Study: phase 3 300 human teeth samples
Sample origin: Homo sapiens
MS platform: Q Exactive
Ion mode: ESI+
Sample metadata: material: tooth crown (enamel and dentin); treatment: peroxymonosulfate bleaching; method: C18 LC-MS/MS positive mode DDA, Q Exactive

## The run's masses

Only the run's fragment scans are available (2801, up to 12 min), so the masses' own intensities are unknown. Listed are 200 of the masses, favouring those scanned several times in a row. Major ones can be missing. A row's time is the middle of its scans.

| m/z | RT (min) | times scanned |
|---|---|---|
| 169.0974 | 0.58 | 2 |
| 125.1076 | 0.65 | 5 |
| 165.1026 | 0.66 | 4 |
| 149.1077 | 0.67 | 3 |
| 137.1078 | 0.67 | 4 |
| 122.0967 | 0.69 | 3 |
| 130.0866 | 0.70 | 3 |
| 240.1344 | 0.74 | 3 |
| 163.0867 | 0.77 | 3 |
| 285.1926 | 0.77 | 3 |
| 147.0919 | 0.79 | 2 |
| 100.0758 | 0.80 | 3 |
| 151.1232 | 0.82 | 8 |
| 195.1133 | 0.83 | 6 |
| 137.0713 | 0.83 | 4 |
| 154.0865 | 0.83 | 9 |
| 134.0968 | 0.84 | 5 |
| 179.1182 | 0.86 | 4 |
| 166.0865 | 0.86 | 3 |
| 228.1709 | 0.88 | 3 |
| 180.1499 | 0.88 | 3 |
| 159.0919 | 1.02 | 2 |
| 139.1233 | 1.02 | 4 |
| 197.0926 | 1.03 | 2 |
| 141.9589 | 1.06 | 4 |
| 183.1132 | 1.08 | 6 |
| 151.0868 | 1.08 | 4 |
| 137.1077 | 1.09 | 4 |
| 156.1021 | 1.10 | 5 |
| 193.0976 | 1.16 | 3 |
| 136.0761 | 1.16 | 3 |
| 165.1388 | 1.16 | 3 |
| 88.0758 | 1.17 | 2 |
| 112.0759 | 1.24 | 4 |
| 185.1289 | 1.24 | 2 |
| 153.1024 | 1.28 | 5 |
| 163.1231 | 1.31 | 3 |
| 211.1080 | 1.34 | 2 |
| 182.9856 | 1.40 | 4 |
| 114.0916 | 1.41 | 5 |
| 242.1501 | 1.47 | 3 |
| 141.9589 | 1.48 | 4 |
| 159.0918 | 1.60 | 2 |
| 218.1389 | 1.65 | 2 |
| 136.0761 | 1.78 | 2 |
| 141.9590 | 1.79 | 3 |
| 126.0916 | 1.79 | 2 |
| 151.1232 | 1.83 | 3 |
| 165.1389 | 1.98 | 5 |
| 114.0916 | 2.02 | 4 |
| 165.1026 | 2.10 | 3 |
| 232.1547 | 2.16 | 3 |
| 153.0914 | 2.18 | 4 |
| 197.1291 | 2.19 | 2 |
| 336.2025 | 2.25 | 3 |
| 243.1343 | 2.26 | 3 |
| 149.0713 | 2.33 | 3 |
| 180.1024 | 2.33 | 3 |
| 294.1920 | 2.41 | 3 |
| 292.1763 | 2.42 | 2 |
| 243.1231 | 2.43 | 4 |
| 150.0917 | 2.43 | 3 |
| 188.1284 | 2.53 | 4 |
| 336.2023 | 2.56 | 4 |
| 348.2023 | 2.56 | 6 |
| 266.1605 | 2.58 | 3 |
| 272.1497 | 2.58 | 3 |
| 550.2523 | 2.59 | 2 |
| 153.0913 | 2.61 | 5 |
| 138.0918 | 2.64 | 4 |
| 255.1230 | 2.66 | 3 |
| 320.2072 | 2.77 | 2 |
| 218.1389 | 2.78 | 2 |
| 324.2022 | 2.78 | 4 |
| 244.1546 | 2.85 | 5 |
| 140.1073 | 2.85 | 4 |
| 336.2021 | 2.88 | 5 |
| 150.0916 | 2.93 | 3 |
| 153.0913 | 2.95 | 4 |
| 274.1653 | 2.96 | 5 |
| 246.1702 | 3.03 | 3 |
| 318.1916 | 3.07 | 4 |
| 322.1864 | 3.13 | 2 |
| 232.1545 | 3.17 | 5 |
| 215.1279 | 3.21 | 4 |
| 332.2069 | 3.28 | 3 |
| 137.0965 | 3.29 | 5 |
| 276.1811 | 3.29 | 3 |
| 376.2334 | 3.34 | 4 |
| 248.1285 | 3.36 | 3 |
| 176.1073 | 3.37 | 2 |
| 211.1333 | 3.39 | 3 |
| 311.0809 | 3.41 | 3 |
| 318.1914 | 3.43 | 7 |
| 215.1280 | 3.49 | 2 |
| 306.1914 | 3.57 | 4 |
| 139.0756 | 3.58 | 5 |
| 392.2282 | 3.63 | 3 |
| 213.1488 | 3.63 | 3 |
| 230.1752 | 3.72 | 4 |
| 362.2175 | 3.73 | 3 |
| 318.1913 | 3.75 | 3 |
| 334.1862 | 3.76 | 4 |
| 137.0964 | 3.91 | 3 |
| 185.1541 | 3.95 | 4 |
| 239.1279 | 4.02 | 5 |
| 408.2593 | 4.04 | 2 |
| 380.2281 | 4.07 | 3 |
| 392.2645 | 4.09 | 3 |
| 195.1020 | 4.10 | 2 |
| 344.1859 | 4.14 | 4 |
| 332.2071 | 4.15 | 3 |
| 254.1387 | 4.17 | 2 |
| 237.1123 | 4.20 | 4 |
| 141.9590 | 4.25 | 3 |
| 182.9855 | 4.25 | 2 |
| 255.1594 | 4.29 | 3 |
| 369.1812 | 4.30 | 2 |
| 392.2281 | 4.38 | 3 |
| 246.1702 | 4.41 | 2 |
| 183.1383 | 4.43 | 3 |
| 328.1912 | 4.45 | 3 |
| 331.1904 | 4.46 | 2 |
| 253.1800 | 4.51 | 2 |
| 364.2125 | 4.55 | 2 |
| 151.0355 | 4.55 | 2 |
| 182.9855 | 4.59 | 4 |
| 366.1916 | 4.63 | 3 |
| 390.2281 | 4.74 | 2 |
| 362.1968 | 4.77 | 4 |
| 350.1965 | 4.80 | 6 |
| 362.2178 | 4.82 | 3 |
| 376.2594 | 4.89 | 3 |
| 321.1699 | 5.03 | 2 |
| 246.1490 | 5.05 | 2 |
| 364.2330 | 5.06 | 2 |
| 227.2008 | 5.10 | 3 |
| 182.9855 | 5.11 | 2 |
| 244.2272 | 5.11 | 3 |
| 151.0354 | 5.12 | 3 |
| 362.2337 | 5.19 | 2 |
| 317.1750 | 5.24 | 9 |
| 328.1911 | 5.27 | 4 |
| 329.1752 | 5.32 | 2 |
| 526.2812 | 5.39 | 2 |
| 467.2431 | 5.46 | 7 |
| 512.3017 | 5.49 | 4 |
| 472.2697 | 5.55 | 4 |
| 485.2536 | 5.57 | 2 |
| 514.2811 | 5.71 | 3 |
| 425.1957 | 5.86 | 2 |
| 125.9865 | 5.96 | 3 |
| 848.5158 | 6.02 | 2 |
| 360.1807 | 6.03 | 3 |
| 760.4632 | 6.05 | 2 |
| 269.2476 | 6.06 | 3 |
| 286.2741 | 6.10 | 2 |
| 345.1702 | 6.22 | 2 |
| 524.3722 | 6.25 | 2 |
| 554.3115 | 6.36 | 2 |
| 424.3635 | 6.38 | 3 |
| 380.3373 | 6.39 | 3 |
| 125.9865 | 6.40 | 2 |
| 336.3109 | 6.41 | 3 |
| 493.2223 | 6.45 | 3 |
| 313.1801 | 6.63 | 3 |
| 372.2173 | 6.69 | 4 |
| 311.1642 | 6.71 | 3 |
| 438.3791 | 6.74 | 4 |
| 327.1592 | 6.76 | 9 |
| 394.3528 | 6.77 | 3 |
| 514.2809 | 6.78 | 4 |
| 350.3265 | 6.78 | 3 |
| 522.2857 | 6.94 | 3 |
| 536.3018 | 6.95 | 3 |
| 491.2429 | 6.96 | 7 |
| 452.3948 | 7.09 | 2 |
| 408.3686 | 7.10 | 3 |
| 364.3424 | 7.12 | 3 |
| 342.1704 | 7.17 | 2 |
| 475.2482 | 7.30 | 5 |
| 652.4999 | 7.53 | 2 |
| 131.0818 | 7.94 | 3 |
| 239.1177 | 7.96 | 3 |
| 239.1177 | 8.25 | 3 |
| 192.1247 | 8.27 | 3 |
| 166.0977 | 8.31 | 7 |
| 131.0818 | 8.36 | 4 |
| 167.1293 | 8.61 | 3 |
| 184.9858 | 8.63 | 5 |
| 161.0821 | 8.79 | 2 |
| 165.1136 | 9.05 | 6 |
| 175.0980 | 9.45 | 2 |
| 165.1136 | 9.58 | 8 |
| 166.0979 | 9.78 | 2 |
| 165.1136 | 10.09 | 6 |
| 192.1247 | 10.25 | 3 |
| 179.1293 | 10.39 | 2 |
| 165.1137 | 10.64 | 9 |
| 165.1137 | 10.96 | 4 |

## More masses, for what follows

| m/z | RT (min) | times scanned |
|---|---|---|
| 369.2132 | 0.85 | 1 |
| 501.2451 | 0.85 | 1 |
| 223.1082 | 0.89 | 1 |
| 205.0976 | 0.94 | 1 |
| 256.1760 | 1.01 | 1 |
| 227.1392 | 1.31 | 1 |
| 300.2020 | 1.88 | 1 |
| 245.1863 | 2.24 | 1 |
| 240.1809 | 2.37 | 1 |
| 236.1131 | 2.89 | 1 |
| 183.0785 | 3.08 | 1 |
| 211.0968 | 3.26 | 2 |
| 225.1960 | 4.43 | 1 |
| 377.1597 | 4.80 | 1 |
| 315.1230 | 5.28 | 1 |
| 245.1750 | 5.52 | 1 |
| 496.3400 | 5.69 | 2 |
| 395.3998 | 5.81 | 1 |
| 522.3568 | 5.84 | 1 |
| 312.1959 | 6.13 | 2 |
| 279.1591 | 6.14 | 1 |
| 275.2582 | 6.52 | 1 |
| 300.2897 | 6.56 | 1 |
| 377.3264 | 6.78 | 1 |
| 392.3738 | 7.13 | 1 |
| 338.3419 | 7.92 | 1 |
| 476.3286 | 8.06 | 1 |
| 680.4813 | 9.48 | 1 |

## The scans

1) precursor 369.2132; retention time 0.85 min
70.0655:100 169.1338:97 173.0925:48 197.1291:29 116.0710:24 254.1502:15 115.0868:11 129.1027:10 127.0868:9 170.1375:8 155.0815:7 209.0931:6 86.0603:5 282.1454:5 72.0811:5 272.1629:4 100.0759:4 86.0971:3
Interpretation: [M+H]+ of C17H28N4O5; probably Pro-Val-Gly-Pro, CC(C)C(NC(=O)C1CCCN1)C(=O)NCC(=O)N1CCCC1C(=O)O or a near isomer. Estimated probability 0.73.

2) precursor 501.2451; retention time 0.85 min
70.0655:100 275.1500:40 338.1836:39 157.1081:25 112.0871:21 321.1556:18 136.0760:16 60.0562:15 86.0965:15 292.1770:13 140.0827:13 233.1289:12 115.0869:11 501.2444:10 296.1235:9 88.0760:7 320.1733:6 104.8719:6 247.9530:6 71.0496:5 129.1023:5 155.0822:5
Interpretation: Peaks explained: 338.1836 C15H24N5O4+, 70.0655 C4H8N+. Tentatively Arg-Tyr-Tyr, NC(N)=NCCCC(N)C(=O)NC(Cc1ccc(O)cc1)C(=O)NC(Cc1ccc(O)cc1)C(=O)O or a related isomer (C24H32N6O6, [M+H]+). Estimated probability 0.53.

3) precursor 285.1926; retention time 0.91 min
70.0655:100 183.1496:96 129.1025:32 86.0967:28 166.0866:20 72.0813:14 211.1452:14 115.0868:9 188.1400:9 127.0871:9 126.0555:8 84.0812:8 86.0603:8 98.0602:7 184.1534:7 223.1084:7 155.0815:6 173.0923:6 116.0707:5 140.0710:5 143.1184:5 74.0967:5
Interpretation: Characteristic ions: 86.0967 leucine/isoleucine immonium, 70.0655 pyrrolinium (proline/pyrrolidine immonium). [M+H]+ of C13H24N4O3. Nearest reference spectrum Melanostatin, CC(C)CC(NC(=O)C1CCCN1)C(=O)NCC(N)=O; the fit is partial, so an isomer is as likely.

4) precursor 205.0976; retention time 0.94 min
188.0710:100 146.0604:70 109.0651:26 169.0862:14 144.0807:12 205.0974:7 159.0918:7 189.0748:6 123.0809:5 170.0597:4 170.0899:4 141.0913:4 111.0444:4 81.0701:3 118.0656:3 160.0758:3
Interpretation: Neutral losses: H3N (ammonia) to 188.0710, CH2O2 (formic acid (or H2O + CO)) to 159.0918. Diagnostic: 159.0918 tryptophan immonium. Level 3: C11H12N2O2 | [M+H]+ | Tryptophan or isomer | NC(Cc1c[nH]c2ccccc12)C(=O)O Ambiguous: O=C(O)CNCc1c[nH]c2ccccc12 fits too.

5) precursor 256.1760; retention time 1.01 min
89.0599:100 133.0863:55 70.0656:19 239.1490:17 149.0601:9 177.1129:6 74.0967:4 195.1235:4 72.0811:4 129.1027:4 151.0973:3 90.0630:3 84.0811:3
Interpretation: Precursor loses NH3 to 239.1490. Assigned product ions: 239.1490 C10H23O6+, 133.0863 C6H13O3+, 89.0599 C4H9O2+. [M+NH4]+ of C10H22O6; best candidate, uncertain: pentaethylene glycol, OCCOCCOCCOCCOCCO. Estimated probability 0.57.
Chance of each structure for C10H22O6 [M+NH4]+:
  pentaethylene glycol, OCCOCCOCCOCCOCCO 0.57
  none of these 0.43

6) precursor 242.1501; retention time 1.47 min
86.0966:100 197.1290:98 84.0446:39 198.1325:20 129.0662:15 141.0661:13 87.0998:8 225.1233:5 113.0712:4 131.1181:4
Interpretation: Precursor loses CH3NO to 197.1290. Assigned ions: 197.1290 C10H17N2O2+, 86.0966 C5H12N+, 84.0446 C4H6NO+. Tentatively CC(C)CC1NC(=O)C(CCC(N)=O)NC1=O or a related isomer (C11H19N3O3, [M+H]+). Estimated probability 0.51.

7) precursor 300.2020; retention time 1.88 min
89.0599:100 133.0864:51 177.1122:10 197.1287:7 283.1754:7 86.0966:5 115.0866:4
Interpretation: Hexaethylene glycol, OCCOCCOCCOCCOCCOCCO; C12H26O7, [M+NH4]+. No standard was run. Estimated probability 0.92.
Chance of each structure for C12H26O7 [M+NH4]+:
  Hexaethylene glycol, OCCOCCOCCOCCOCCOCCO 0.92
  none of these 0.08

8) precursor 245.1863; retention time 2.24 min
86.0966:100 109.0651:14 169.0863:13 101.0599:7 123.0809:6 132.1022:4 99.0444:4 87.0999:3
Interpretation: Tentatively Leucylleucine, CC(C)CC(N)C(=O)NC(CC(C)C)C(=O)O or a related isomer (C12H24N2O3, [M+H]+). Estimated probability 0.67.

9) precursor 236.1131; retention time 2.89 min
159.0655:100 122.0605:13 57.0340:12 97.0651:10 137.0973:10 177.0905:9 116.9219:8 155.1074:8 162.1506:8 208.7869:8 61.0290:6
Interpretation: [M+NH4]+ of C9H14O6; best candidate, uncertain: triacetin, CC(=O)OCC(COC(C)=O)OC(C)=O. Estimated probability 0.56.
Chance of each structure for C9H14O6 [M+NH4]+:
  triacetin, CC(=O)OCC(COC(C)=O)OC(C)=O 0.56
  none of these 0.44

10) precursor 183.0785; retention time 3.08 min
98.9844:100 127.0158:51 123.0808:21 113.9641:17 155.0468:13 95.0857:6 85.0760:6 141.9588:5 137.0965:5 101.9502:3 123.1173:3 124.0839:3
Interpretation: Precursor loses C2H4 to 155.0468, C4H8 to 127.0158. Fragments: 155.0468 C4H12O4P+, 127.0158 C2H8O4P+, 98.9844 H4O4P+. Tentatively Triethyl phosphate, CCOP(=O)(OCC)OCC or a related isomer (C6H15O4P, [M+H]+). Estimated probability 0.65.
Chance of each structure for C6H15O4P [M+H]+:
  Triethyl phosphate, CCOP(=O)(OCC)OCC 0.18
  none of these 0.82

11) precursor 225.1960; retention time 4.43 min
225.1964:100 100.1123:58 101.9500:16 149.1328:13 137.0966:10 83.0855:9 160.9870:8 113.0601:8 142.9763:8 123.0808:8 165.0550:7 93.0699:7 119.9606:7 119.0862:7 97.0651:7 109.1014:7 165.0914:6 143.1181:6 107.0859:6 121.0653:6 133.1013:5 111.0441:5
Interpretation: Likely Dicyclohexylurea, O=C(NC1CCCCC1)NC1CCCCC1 (C13H24N2O, [M+H]+). This scan alone may not settle the call. Estimated probability 0.75.
Chance of each structure for C13H24N2O [M+H]+:
  Dicyclohexylurea, O=C(NC1CCCCC1)NC1CCCCC1 0.75
  none of these 0.25

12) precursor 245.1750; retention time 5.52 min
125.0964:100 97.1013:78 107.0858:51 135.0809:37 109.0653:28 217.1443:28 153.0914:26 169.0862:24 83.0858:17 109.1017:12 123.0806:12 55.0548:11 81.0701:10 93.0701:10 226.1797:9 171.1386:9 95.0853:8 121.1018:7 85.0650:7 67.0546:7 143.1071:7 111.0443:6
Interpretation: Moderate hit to Diethyl azelate, C(=O)(CCCCCCCC(=O)OCC)OCC; C13H24O4 as [M+H]+. The formula is firmer than the structure.

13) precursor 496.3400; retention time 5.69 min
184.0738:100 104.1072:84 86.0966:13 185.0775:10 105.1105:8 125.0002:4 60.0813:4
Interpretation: Fragments: 184.0738 C5H15NO4P+, 104.1072 C5H14NO+, 86.0966 C5H12N+. lysophosphatidylcholine; LPC 16:0; C24H50NO7P; [M+H]+. Branching and the place of the chain on the backbone are not determined.

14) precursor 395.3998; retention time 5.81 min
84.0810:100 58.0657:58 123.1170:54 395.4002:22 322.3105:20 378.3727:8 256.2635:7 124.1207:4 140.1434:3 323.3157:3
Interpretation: [M+H]+ of C25H50N2O; probably N-(2,2,6,6-tetramethylpiperidin-4-yl)hexadecanamide, CCCCCCCCCCCCCCCC(=O)NC1CC(C)(C)NC(C)(C)C1 or a near isomer. Estimated probability 0.71.

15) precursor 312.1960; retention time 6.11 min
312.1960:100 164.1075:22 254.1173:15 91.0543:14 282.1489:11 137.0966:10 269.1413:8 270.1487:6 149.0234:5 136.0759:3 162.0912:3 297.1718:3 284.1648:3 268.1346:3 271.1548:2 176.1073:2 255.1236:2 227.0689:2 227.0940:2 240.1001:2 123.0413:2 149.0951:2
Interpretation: Precursor loses C2H4 to 284.1648, C3H6 to 270.1487. Assigned product ions: 254.1173 C16H16NO2+, 164.1075 C10H14NO+. Tentatively CC1=CC(=O)C(C(C)C)=CC1=Nc1cc(C(C)C)c(O)cc1C or a related isomer (C20H25NO2, [M+H]+). Estimated probability 0.51.
Chance of each structure for C20H25NO2 [M+H]+:
  CC1=CC(=O)C(C(C)C)=CC1=Nc1cc(C(C)C)c(O)cc1C 0.42
  CC1=C(C)C(=Nc2c(C)c(C)c(O)c(C)c2C)C(C)=C(C)C1=O 0.05
  none of these 0.53

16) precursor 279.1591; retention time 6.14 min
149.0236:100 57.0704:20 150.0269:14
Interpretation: Assigned product ions: 149.0236 C8H5O3+, 57.0704 C4H9+. Tentatively Dibutyl phthalate, CCCCOC(=O)c1ccccc1C(=O)OCCCC or a related isomer (C16H22O4, [M+H]+). Estimated probability 0.55.

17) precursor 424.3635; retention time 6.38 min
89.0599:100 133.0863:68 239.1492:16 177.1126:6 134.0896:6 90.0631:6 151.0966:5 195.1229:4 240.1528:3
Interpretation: Fragments: 239.1492 C10H23O6+, 195.1229 C8H19O5+, 151.0966 C6H15O4+. [M+NH4]+ of C22H46O6; probably Laureth-5, CCCCCCCCCCCCOCCOCCOCCOCCOCCO or a near isomer. Estimated probability 0.78.
Chance of each structure for C22H46O6 [M+NH4]+:
  Laureth-5, CCCCCCCCCCCCOCCOCCOCCOCCOCCO 0.49
  CCCCCCCCCCC(C)OCCOCCOCCOCCOCCO 0.17
  CCCCCCCCCC(CC)OCCOCCOCCOCCOCCO 0.09
  CCCCCCCC(CCCC)OCCOCCOCCOCCOCCO 0.04
  none of these 0.21

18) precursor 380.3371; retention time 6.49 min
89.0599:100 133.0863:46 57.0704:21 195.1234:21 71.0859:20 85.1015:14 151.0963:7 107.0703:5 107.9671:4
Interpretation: [M+NH4]+ of C20H42O5; probably 3,6,9,12-Tetraoxatetracosan-1-ol, CCCCCCCCCCCCOCCOCCOCCOCCO or a near isomer. Estimated probability 0.80.

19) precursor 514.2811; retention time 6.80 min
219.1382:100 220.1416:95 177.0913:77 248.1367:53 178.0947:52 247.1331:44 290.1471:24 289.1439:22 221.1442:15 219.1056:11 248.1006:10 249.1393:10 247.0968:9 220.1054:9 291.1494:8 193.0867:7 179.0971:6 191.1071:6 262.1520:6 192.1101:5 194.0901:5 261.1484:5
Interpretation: [M+NH4]+ of C29H36O7; probably C=C(C)C(=O)OCCOCCOc1ccc(C(C)(C)c2ccc(OCCOC(=O)C(=C)C)cc2)cc1 or a near isomer. This scan alone may not settle the call. Estimated probability 0.82.
Chance of each structure for C29H36O7 [M+NH4]+:
  C=C(C)C(=O)OCCOCCOc1ccc(C(C)(C)c2ccc(OCCOC(=O)C(=C)C)cc2)cc1 0.36
  none of these 0.64

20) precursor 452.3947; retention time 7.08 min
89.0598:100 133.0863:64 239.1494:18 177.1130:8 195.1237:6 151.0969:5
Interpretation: Peaks explained: 239.1494 C10H23O6+, 195.1237 C8H19O5+, 151.0969 C6H15O4+. [M+NH4]+ of C24H50O6; probably CCCCCCCCCCCCCCOCCOCCOCCOCCOCCO or a near isomer. Estimated probability 0.74.

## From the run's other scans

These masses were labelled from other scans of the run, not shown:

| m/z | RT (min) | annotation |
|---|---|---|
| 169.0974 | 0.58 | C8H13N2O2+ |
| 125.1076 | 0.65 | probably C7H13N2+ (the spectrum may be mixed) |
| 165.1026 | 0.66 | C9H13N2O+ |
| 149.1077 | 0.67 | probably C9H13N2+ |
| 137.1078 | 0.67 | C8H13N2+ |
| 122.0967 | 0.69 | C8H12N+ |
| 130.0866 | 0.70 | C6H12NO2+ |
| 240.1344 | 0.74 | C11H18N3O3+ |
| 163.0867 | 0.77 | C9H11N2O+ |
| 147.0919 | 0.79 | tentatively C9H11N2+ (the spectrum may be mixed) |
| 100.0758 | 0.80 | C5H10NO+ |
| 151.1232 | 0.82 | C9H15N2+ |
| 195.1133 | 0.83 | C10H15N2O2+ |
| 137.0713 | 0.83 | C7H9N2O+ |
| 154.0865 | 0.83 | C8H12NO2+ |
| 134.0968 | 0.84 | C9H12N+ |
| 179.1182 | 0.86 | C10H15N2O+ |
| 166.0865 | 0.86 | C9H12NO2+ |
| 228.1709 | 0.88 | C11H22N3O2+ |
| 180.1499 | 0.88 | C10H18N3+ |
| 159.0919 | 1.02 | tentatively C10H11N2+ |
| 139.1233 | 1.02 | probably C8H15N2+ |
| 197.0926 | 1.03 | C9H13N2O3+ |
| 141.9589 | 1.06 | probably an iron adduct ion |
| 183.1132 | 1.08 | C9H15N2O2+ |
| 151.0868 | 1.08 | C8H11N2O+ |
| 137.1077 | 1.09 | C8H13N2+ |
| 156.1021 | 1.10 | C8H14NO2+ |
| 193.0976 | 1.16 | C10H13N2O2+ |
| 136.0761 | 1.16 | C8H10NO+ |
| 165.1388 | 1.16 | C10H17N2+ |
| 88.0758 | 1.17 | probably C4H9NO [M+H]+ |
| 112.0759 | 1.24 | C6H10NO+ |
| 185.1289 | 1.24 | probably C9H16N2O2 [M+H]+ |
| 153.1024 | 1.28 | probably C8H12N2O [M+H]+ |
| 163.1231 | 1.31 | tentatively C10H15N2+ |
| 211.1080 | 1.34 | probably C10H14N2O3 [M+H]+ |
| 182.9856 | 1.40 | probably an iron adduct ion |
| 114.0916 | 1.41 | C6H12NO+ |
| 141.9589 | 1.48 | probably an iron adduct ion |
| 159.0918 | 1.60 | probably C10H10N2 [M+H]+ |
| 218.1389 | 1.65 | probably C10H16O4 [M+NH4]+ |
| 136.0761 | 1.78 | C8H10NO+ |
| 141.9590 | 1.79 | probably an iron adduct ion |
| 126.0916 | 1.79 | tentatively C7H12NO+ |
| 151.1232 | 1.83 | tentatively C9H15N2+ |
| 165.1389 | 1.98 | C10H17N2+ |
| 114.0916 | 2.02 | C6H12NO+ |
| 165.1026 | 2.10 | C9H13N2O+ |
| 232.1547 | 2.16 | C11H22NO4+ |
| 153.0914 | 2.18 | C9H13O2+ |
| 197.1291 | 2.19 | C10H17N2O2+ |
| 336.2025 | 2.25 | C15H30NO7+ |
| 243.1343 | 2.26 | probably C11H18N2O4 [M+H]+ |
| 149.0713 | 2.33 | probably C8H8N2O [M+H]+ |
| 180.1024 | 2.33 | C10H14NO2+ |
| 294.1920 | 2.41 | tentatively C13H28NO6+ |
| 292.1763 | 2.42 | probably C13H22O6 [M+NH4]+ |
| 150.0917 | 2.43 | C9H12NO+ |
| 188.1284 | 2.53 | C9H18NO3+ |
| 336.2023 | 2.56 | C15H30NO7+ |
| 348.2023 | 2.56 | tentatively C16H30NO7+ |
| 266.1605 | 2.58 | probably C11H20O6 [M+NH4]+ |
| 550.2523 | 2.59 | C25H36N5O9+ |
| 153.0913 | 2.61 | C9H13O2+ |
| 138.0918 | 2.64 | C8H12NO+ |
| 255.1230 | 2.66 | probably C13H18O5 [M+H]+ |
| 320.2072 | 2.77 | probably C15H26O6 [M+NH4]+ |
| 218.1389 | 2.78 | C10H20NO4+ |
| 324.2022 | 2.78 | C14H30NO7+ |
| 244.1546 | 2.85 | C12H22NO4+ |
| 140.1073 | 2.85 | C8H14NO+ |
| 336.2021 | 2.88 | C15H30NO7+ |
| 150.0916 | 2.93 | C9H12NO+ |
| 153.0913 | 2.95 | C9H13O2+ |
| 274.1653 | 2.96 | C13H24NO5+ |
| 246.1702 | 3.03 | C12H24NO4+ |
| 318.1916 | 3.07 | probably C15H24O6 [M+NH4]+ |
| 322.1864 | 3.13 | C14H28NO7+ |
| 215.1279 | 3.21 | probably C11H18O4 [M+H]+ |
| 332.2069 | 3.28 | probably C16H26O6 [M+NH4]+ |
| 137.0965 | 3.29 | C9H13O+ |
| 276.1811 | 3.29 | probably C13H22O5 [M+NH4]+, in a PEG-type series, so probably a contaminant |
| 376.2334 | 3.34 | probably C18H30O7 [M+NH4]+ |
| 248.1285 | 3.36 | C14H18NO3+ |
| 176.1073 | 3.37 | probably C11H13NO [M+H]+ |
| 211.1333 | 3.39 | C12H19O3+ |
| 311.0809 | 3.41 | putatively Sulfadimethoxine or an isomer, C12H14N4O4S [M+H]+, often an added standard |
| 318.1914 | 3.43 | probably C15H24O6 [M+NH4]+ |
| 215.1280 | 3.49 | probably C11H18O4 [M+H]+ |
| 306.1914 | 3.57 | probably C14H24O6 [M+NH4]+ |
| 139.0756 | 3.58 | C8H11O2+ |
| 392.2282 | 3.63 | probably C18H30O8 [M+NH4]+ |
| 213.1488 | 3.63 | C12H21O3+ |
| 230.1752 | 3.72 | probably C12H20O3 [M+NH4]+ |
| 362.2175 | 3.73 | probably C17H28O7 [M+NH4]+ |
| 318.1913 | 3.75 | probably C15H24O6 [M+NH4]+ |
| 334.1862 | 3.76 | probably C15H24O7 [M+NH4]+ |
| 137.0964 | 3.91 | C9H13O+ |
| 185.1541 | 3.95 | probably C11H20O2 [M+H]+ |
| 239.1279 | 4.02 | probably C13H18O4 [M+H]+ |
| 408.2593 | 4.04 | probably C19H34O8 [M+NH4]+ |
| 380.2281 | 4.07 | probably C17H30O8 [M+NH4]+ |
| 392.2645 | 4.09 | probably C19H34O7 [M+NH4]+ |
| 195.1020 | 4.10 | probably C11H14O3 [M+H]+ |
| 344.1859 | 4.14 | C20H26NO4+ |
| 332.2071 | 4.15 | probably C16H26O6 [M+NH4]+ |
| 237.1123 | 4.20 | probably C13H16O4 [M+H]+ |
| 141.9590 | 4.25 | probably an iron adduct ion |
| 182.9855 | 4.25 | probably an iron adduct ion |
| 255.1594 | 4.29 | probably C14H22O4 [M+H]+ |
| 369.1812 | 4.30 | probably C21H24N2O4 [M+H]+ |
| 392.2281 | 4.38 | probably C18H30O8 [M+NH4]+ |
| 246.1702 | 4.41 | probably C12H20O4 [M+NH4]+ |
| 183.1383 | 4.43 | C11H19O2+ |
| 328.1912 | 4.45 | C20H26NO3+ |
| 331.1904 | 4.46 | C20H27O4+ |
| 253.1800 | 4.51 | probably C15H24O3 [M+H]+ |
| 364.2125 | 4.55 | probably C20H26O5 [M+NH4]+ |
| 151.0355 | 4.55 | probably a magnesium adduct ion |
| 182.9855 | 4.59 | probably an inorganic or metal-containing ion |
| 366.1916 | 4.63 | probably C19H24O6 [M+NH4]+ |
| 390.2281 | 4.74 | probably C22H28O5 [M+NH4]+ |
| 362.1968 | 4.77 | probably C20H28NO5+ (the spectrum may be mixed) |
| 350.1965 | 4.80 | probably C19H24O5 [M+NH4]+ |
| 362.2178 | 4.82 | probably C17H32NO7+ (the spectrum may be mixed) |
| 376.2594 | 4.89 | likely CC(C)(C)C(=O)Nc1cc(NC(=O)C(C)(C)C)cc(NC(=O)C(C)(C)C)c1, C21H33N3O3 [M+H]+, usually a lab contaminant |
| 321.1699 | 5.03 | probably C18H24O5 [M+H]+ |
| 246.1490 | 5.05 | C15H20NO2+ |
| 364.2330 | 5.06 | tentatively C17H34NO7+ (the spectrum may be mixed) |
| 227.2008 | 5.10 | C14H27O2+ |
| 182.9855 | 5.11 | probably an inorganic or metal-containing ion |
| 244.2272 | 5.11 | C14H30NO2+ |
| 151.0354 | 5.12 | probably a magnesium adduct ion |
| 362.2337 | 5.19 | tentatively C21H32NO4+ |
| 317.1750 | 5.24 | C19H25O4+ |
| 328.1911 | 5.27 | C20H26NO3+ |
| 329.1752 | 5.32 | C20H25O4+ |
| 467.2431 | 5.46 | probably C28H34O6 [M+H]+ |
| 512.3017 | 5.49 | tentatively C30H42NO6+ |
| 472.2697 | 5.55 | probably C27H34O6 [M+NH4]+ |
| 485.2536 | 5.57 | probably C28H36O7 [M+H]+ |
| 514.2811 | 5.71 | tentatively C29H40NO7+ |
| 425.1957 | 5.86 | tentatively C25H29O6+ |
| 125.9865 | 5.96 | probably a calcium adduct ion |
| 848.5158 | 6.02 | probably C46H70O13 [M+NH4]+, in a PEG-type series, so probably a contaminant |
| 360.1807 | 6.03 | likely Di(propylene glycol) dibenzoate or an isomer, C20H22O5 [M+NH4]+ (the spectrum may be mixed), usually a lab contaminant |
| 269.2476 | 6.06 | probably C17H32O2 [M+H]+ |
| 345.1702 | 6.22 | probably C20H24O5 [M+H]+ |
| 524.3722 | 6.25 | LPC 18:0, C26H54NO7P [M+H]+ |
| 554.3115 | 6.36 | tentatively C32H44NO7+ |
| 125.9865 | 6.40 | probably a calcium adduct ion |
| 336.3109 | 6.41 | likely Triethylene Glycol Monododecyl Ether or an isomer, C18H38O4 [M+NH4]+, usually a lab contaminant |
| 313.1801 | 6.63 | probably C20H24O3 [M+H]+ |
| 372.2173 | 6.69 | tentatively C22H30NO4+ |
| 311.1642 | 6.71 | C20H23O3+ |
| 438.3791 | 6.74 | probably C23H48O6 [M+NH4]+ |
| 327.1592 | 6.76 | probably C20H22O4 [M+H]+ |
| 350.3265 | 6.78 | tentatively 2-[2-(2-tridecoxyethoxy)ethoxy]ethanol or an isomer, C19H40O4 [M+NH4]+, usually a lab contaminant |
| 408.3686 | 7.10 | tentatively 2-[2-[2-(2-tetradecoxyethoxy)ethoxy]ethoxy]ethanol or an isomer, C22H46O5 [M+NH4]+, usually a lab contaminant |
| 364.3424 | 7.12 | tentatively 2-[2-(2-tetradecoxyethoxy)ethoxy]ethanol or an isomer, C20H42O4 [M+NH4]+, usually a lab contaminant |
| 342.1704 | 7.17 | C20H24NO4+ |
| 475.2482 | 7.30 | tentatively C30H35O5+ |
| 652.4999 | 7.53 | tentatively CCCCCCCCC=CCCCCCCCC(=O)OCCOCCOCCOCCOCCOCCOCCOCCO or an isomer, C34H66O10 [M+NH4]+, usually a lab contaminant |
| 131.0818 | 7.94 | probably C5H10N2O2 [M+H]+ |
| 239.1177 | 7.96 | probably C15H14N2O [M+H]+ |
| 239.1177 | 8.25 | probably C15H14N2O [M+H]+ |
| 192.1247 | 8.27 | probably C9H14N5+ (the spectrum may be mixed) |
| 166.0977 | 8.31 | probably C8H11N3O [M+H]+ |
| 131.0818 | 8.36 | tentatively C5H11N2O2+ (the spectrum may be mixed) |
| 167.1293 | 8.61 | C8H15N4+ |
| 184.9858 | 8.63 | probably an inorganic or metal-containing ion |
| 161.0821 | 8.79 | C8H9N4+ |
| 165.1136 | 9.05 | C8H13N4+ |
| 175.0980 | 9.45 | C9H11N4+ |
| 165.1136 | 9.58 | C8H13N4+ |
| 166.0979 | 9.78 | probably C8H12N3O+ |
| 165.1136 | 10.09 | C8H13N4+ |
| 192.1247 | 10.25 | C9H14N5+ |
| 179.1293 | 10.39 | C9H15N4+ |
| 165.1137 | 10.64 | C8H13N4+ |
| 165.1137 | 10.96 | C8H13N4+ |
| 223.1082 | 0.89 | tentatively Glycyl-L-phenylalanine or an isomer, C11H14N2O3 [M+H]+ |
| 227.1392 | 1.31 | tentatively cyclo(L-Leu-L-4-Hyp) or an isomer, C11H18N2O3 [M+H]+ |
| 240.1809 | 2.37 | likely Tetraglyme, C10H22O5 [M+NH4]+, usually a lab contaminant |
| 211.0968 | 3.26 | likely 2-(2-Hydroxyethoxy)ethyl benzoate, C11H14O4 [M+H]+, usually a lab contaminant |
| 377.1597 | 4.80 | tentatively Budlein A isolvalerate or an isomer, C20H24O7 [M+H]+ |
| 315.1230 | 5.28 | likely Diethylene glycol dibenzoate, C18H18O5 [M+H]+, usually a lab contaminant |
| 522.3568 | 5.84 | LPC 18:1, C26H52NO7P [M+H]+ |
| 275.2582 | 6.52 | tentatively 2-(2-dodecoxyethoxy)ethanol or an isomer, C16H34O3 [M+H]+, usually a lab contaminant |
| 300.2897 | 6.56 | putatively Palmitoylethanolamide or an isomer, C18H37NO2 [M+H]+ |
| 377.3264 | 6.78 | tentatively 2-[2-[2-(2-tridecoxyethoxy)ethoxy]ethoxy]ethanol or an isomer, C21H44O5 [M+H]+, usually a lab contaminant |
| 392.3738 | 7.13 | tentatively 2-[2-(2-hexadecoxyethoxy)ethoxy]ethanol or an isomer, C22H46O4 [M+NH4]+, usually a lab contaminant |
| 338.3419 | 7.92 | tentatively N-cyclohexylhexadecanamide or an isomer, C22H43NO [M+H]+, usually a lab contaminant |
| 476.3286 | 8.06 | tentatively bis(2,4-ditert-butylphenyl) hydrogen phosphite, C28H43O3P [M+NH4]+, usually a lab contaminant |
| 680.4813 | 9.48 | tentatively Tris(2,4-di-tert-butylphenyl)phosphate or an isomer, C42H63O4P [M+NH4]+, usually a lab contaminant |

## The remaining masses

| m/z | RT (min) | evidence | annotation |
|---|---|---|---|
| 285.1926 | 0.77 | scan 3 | tentatively Melanostatin or an isomer, C13H24N4O3 [M+H]+ |
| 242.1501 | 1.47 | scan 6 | tentatively CC(C)CC1NC(=O)C(CCC(N)=O)NC1=O or an isomer, C11H19N3O3 [M+H]+ |
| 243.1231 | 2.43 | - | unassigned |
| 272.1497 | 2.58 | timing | probably [M+NH4]+ of the molecule that gives 255.1230 (C13H18O5) |
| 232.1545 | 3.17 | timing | probably [M+NH4]+ of the molecule that gives 215.1279 (C11H18O4) |
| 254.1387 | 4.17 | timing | probably [M+NH4]+ of the molecule that gives 237.1123 (C13H16O4) |
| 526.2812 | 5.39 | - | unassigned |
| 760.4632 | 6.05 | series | likely a PEG-type polymer or detergent, in a series 44.026 Da apart in neutral mass |
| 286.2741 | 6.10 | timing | probably [M+NH4]+ of the molecule that gives 269.2476 (C17H32O2) |
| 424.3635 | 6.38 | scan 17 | likely Laureth-5 or an isomer, C22H46O6 [M+NH4]+, usually a lab contaminant |
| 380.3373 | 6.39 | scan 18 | likely 3,6,9,12-Tetraoxatetracosan-1-ol or an isomer, C20H42O5 [M+NH4]+, usually a lab contaminant |
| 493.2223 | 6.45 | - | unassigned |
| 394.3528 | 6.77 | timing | probably [M+NH4]+ of the molecule that gives 377.3264 (C21H44O5), usually a lab contaminant |
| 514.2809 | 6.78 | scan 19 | likely C=C(C)C(=O)OCCOCCOc1ccc(C(C)(C)c2ccc(OCCOC(=O)C(=C)C)cc2)cc1 or an isomer, C29H36O7 [M+NH4]+, usually a lab contaminant |
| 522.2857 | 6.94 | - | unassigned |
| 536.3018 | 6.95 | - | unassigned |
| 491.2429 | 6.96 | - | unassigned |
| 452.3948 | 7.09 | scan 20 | likely CCCCCCCCCCCCCCOCCOCCOCCOCCOCCO or an isomer, C24H50O6 [M+NH4]+, usually a lab contaminant |
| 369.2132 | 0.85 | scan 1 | likely Pro-Val-Gly-Pro or an isomer, C17H28N4O5 [M+H]+ |
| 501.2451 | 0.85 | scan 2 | tentatively Arg-Tyr-Tyr or an isomer, C24H32N6O6 [M+H]+ |
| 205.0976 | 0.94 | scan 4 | tentatively Tryptophan or an isomer, C11H12N2O2 [M+H]+ |
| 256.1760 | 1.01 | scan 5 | tentatively pentaethylene glycol, C10H22O6 [M+NH4]+, usually a lab contaminant |
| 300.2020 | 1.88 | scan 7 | Hexaethylene glycol, C12H26O7 [M+NH4]+, usually a lab contaminant |
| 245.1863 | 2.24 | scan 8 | tentatively Leucylleucine or an isomer, C12H24N2O3 [M+H]+ |
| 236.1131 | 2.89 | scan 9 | tentatively triacetin, C9H14O6 [M+NH4]+ |
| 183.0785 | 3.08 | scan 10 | tentatively Triethyl phosphate or an isomer, C6H15O4P [M+H]+, usually a lab contaminant |
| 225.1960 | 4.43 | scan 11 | likely Dicyclohexylurea, C13H24N2O [M+H]+, usually a lab contaminant |
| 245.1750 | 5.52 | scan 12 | tentatively Diethyl azelate or an isomer, C13H24O4 [M+H]+, usually a lab contaminant |
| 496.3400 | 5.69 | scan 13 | LPC 16:0, C24H50NO7P [M+H]+ |
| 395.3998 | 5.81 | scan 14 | likely N-(2,2,6,6-tetramethylpiperidin-4-yl)hexadecanamide or an isomer, C25H50N2O [M+H]+, usually a lab contaminant |
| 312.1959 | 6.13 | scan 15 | tentatively CC1=CC(=O)C(C(C)C)=CC1=Nc1cc(C(C)C)c(O)cc1C or an isomer, C20H25NO2 [M+H]+ |
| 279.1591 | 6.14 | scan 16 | tentatively Dibutyl phthalate or an isomer, C16H22O4 [M+H]+, usually a lab contaminant |

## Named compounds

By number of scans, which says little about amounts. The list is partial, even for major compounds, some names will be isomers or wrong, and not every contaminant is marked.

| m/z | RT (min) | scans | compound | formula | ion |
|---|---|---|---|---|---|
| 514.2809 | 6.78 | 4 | likely C=C(C)C(=O)OCCOCCOc1ccc(C(C)(C)c2ccc(OCCOC(=O)C(=C)C)cc2)cc1 or an isomer, usually a lab contaminant | C29H36O7 | [M+NH4]+ |
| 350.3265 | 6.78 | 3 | tentatively 2-[2-(2-tridecoxyethoxy)ethoxy]ethanol or an isomer, usually a lab contaminant | C19H40O4 | [M+NH4]+ |
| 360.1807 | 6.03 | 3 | likely Di(propylene glycol) dibenzoate or an isomer (the spectrum may be mixed), usually a lab contaminant | C20H22O5 | [M+NH4]+ |
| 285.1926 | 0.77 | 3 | tentatively Melanostatin or an isomer | C13H24N4O3 | [M+H]+ |
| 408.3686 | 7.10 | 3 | tentatively 2-[2-[2-(2-tetradecoxyethoxy)ethoxy]ethoxy]ethanol or an isomer, usually a lab contaminant | C22H46O5 | [M+NH4]+ |
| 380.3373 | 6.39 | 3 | likely 3,6,9,12-Tetraoxatetracosan-1-ol or an isomer, usually a lab contaminant | C20H42O5 | [M+NH4]+ |
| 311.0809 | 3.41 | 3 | putatively Sulfadimethoxine or an isomer, often an added standard | C12H14N4O4S | [M+H]+ |
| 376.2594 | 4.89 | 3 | likely CC(C)(C)C(=O)Nc1cc(NC(=O)C(C)(C)C)cc(NC(=O)C(C)(C)C)c1, usually a lab contaminant | C21H33N3O3 | [M+H]+ |
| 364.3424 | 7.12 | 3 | tentatively 2-[2-(2-tetradecoxyethoxy)ethoxy]ethanol or an isomer, usually a lab contaminant | C20H42O4 | [M+NH4]+ |
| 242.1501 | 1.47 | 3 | tentatively CC(C)CC1NC(=O)C(CCC(N)=O)NC1=O or an isomer | C11H19N3O3 | [M+H]+ |
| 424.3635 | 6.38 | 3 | likely Laureth-5 or an isomer, usually a lab contaminant | C22H46O6 | [M+NH4]+ |
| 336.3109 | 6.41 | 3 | likely Triethylene Glycol Monododecyl Ether or an isomer, usually a lab contaminant | C18H38O4 | [M+NH4]+ |
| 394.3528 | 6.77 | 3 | tentatively 2-[2-[2-(2-tridecoxyethoxy)ethoxy]ethoxy]ethanol or an isomer, usually a lab contaminant | C21H44O5 | probably [M+NH4]+ |
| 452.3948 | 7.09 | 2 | likely CCCCCCCCCCCCCCOCCOCCOCCOCCOCCO or an isomer, usually a lab contaminant | C24H50O6 | [M+NH4]+ |
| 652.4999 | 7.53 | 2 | tentatively CCCCCCCCC=CCCCCCCCC(=O)OCCOCCOCCOCCOCCOCCOCCOCCO or an isomer, usually a lab contaminant | C34H66O10 | [M+NH4]+ |
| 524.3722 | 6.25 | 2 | LPC 18:0 | C26H54NO7P | [M+H]+ |
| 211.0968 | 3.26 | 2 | likely 2-(2-Hydroxyethoxy)ethyl benzoate, usually a lab contaminant | C11H14O4 | [M+H]+ |
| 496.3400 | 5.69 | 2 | LPC 16:0 | C24H50NO7P | [M+H]+ |
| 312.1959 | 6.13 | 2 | tentatively CC1=CC(=O)C(C(C)C)=CC1=Nc1cc(C(C)C)c(O)cc1C or an isomer | C20H25NO2 | [M+H]+ |
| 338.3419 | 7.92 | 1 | tentatively N-cyclohexylhexadecanamide or an isomer, usually a lab contaminant | C22H43NO | [M+H]+ |
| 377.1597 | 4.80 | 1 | tentatively Budlein A isolvalerate or an isomer | C20H24O7 | [M+H]+ |
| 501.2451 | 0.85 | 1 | tentatively Arg-Tyr-Tyr or an isomer | C24H32N6O6 | [M+H]+ |
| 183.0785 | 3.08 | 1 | tentatively Triethyl phosphate or an isomer, usually a lab contaminant | C6H15O4P | [M+H]+ |
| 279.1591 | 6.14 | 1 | tentatively Dibutyl phthalate or an isomer, usually a lab contaminant | C16H22O4 | [M+H]+ |
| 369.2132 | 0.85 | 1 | likely Pro-Val-Gly-Pro or an isomer | C17H28N4O5 | [M+H]+ |
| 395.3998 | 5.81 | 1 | likely N-(2,2,6,6-tetramethylpiperidin-4-yl)hexadecanamide or an isomer, usually a lab contaminant | C25H50N2O | [M+H]+ |
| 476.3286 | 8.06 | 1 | tentatively bis(2,4-ditert-butylphenyl) hydrogen phosphite, usually a lab contaminant | C28H43O3P | [M+NH4]+ |
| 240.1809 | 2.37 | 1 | likely Tetraglyme, usually a lab contaminant | C10H22O5 | [M+NH4]+ |
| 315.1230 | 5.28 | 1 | likely Diethylene glycol dibenzoate, usually a lab contaminant | C18H18O5 | [M+H]+ |
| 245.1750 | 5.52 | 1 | tentatively Diethyl azelate or an isomer, usually a lab contaminant | C13H24O4 | [M+H]+ |
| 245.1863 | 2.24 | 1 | tentatively Leucylleucine or an isomer | C12H24N2O3 | [M+H]+ |
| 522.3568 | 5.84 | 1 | LPC 18:1 | C26H52NO7P | [M+H]+ |
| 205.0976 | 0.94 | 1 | tentatively Tryptophan or an isomer | C11H12N2O2 | [M+H]+ |
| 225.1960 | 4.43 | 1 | likely Dicyclohexylurea, usually a lab contaminant | C13H24N2O | [M+H]+ |
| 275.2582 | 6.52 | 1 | tentatively 2-(2-dodecoxyethoxy)ethanol or an isomer, usually a lab contaminant | C16H34O3 | [M+H]+ |
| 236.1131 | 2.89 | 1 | tentatively triacetin | C9H14O6 | [M+NH4]+ |
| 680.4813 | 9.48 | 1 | tentatively Tris(2,4-di-tert-butylphenyl)phosphate or an isomer, usually a lab contaminant | C42H63O4P | [M+NH4]+ |
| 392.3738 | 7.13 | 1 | tentatively 2-[2-(2-hexadecoxyethoxy)ethoxy]ethanol or an isomer, usually a lab contaminant | C22H46O4 | [M+NH4]+ |
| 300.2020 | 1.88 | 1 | Hexaethylene glycol, usually a lab contaminant | C12H26O7 | [M+NH4]+ |
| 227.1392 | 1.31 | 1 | tentatively cyclo(L-Leu-L-4-Hyp) or an isomer | C11H18N2O3 | [M+H]+ |
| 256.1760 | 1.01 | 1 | tentatively pentaethylene glycol, usually a lab contaminant | C10H22O6 | [M+NH4]+ |
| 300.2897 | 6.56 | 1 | putatively Palmitoylethanolamide or an isomer | C18H37NO2 | [M+H]+ |
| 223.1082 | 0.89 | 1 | tentatively Glycyl-L-phenylalanine or an isomer | C11H14N2O3 | [M+H]+ |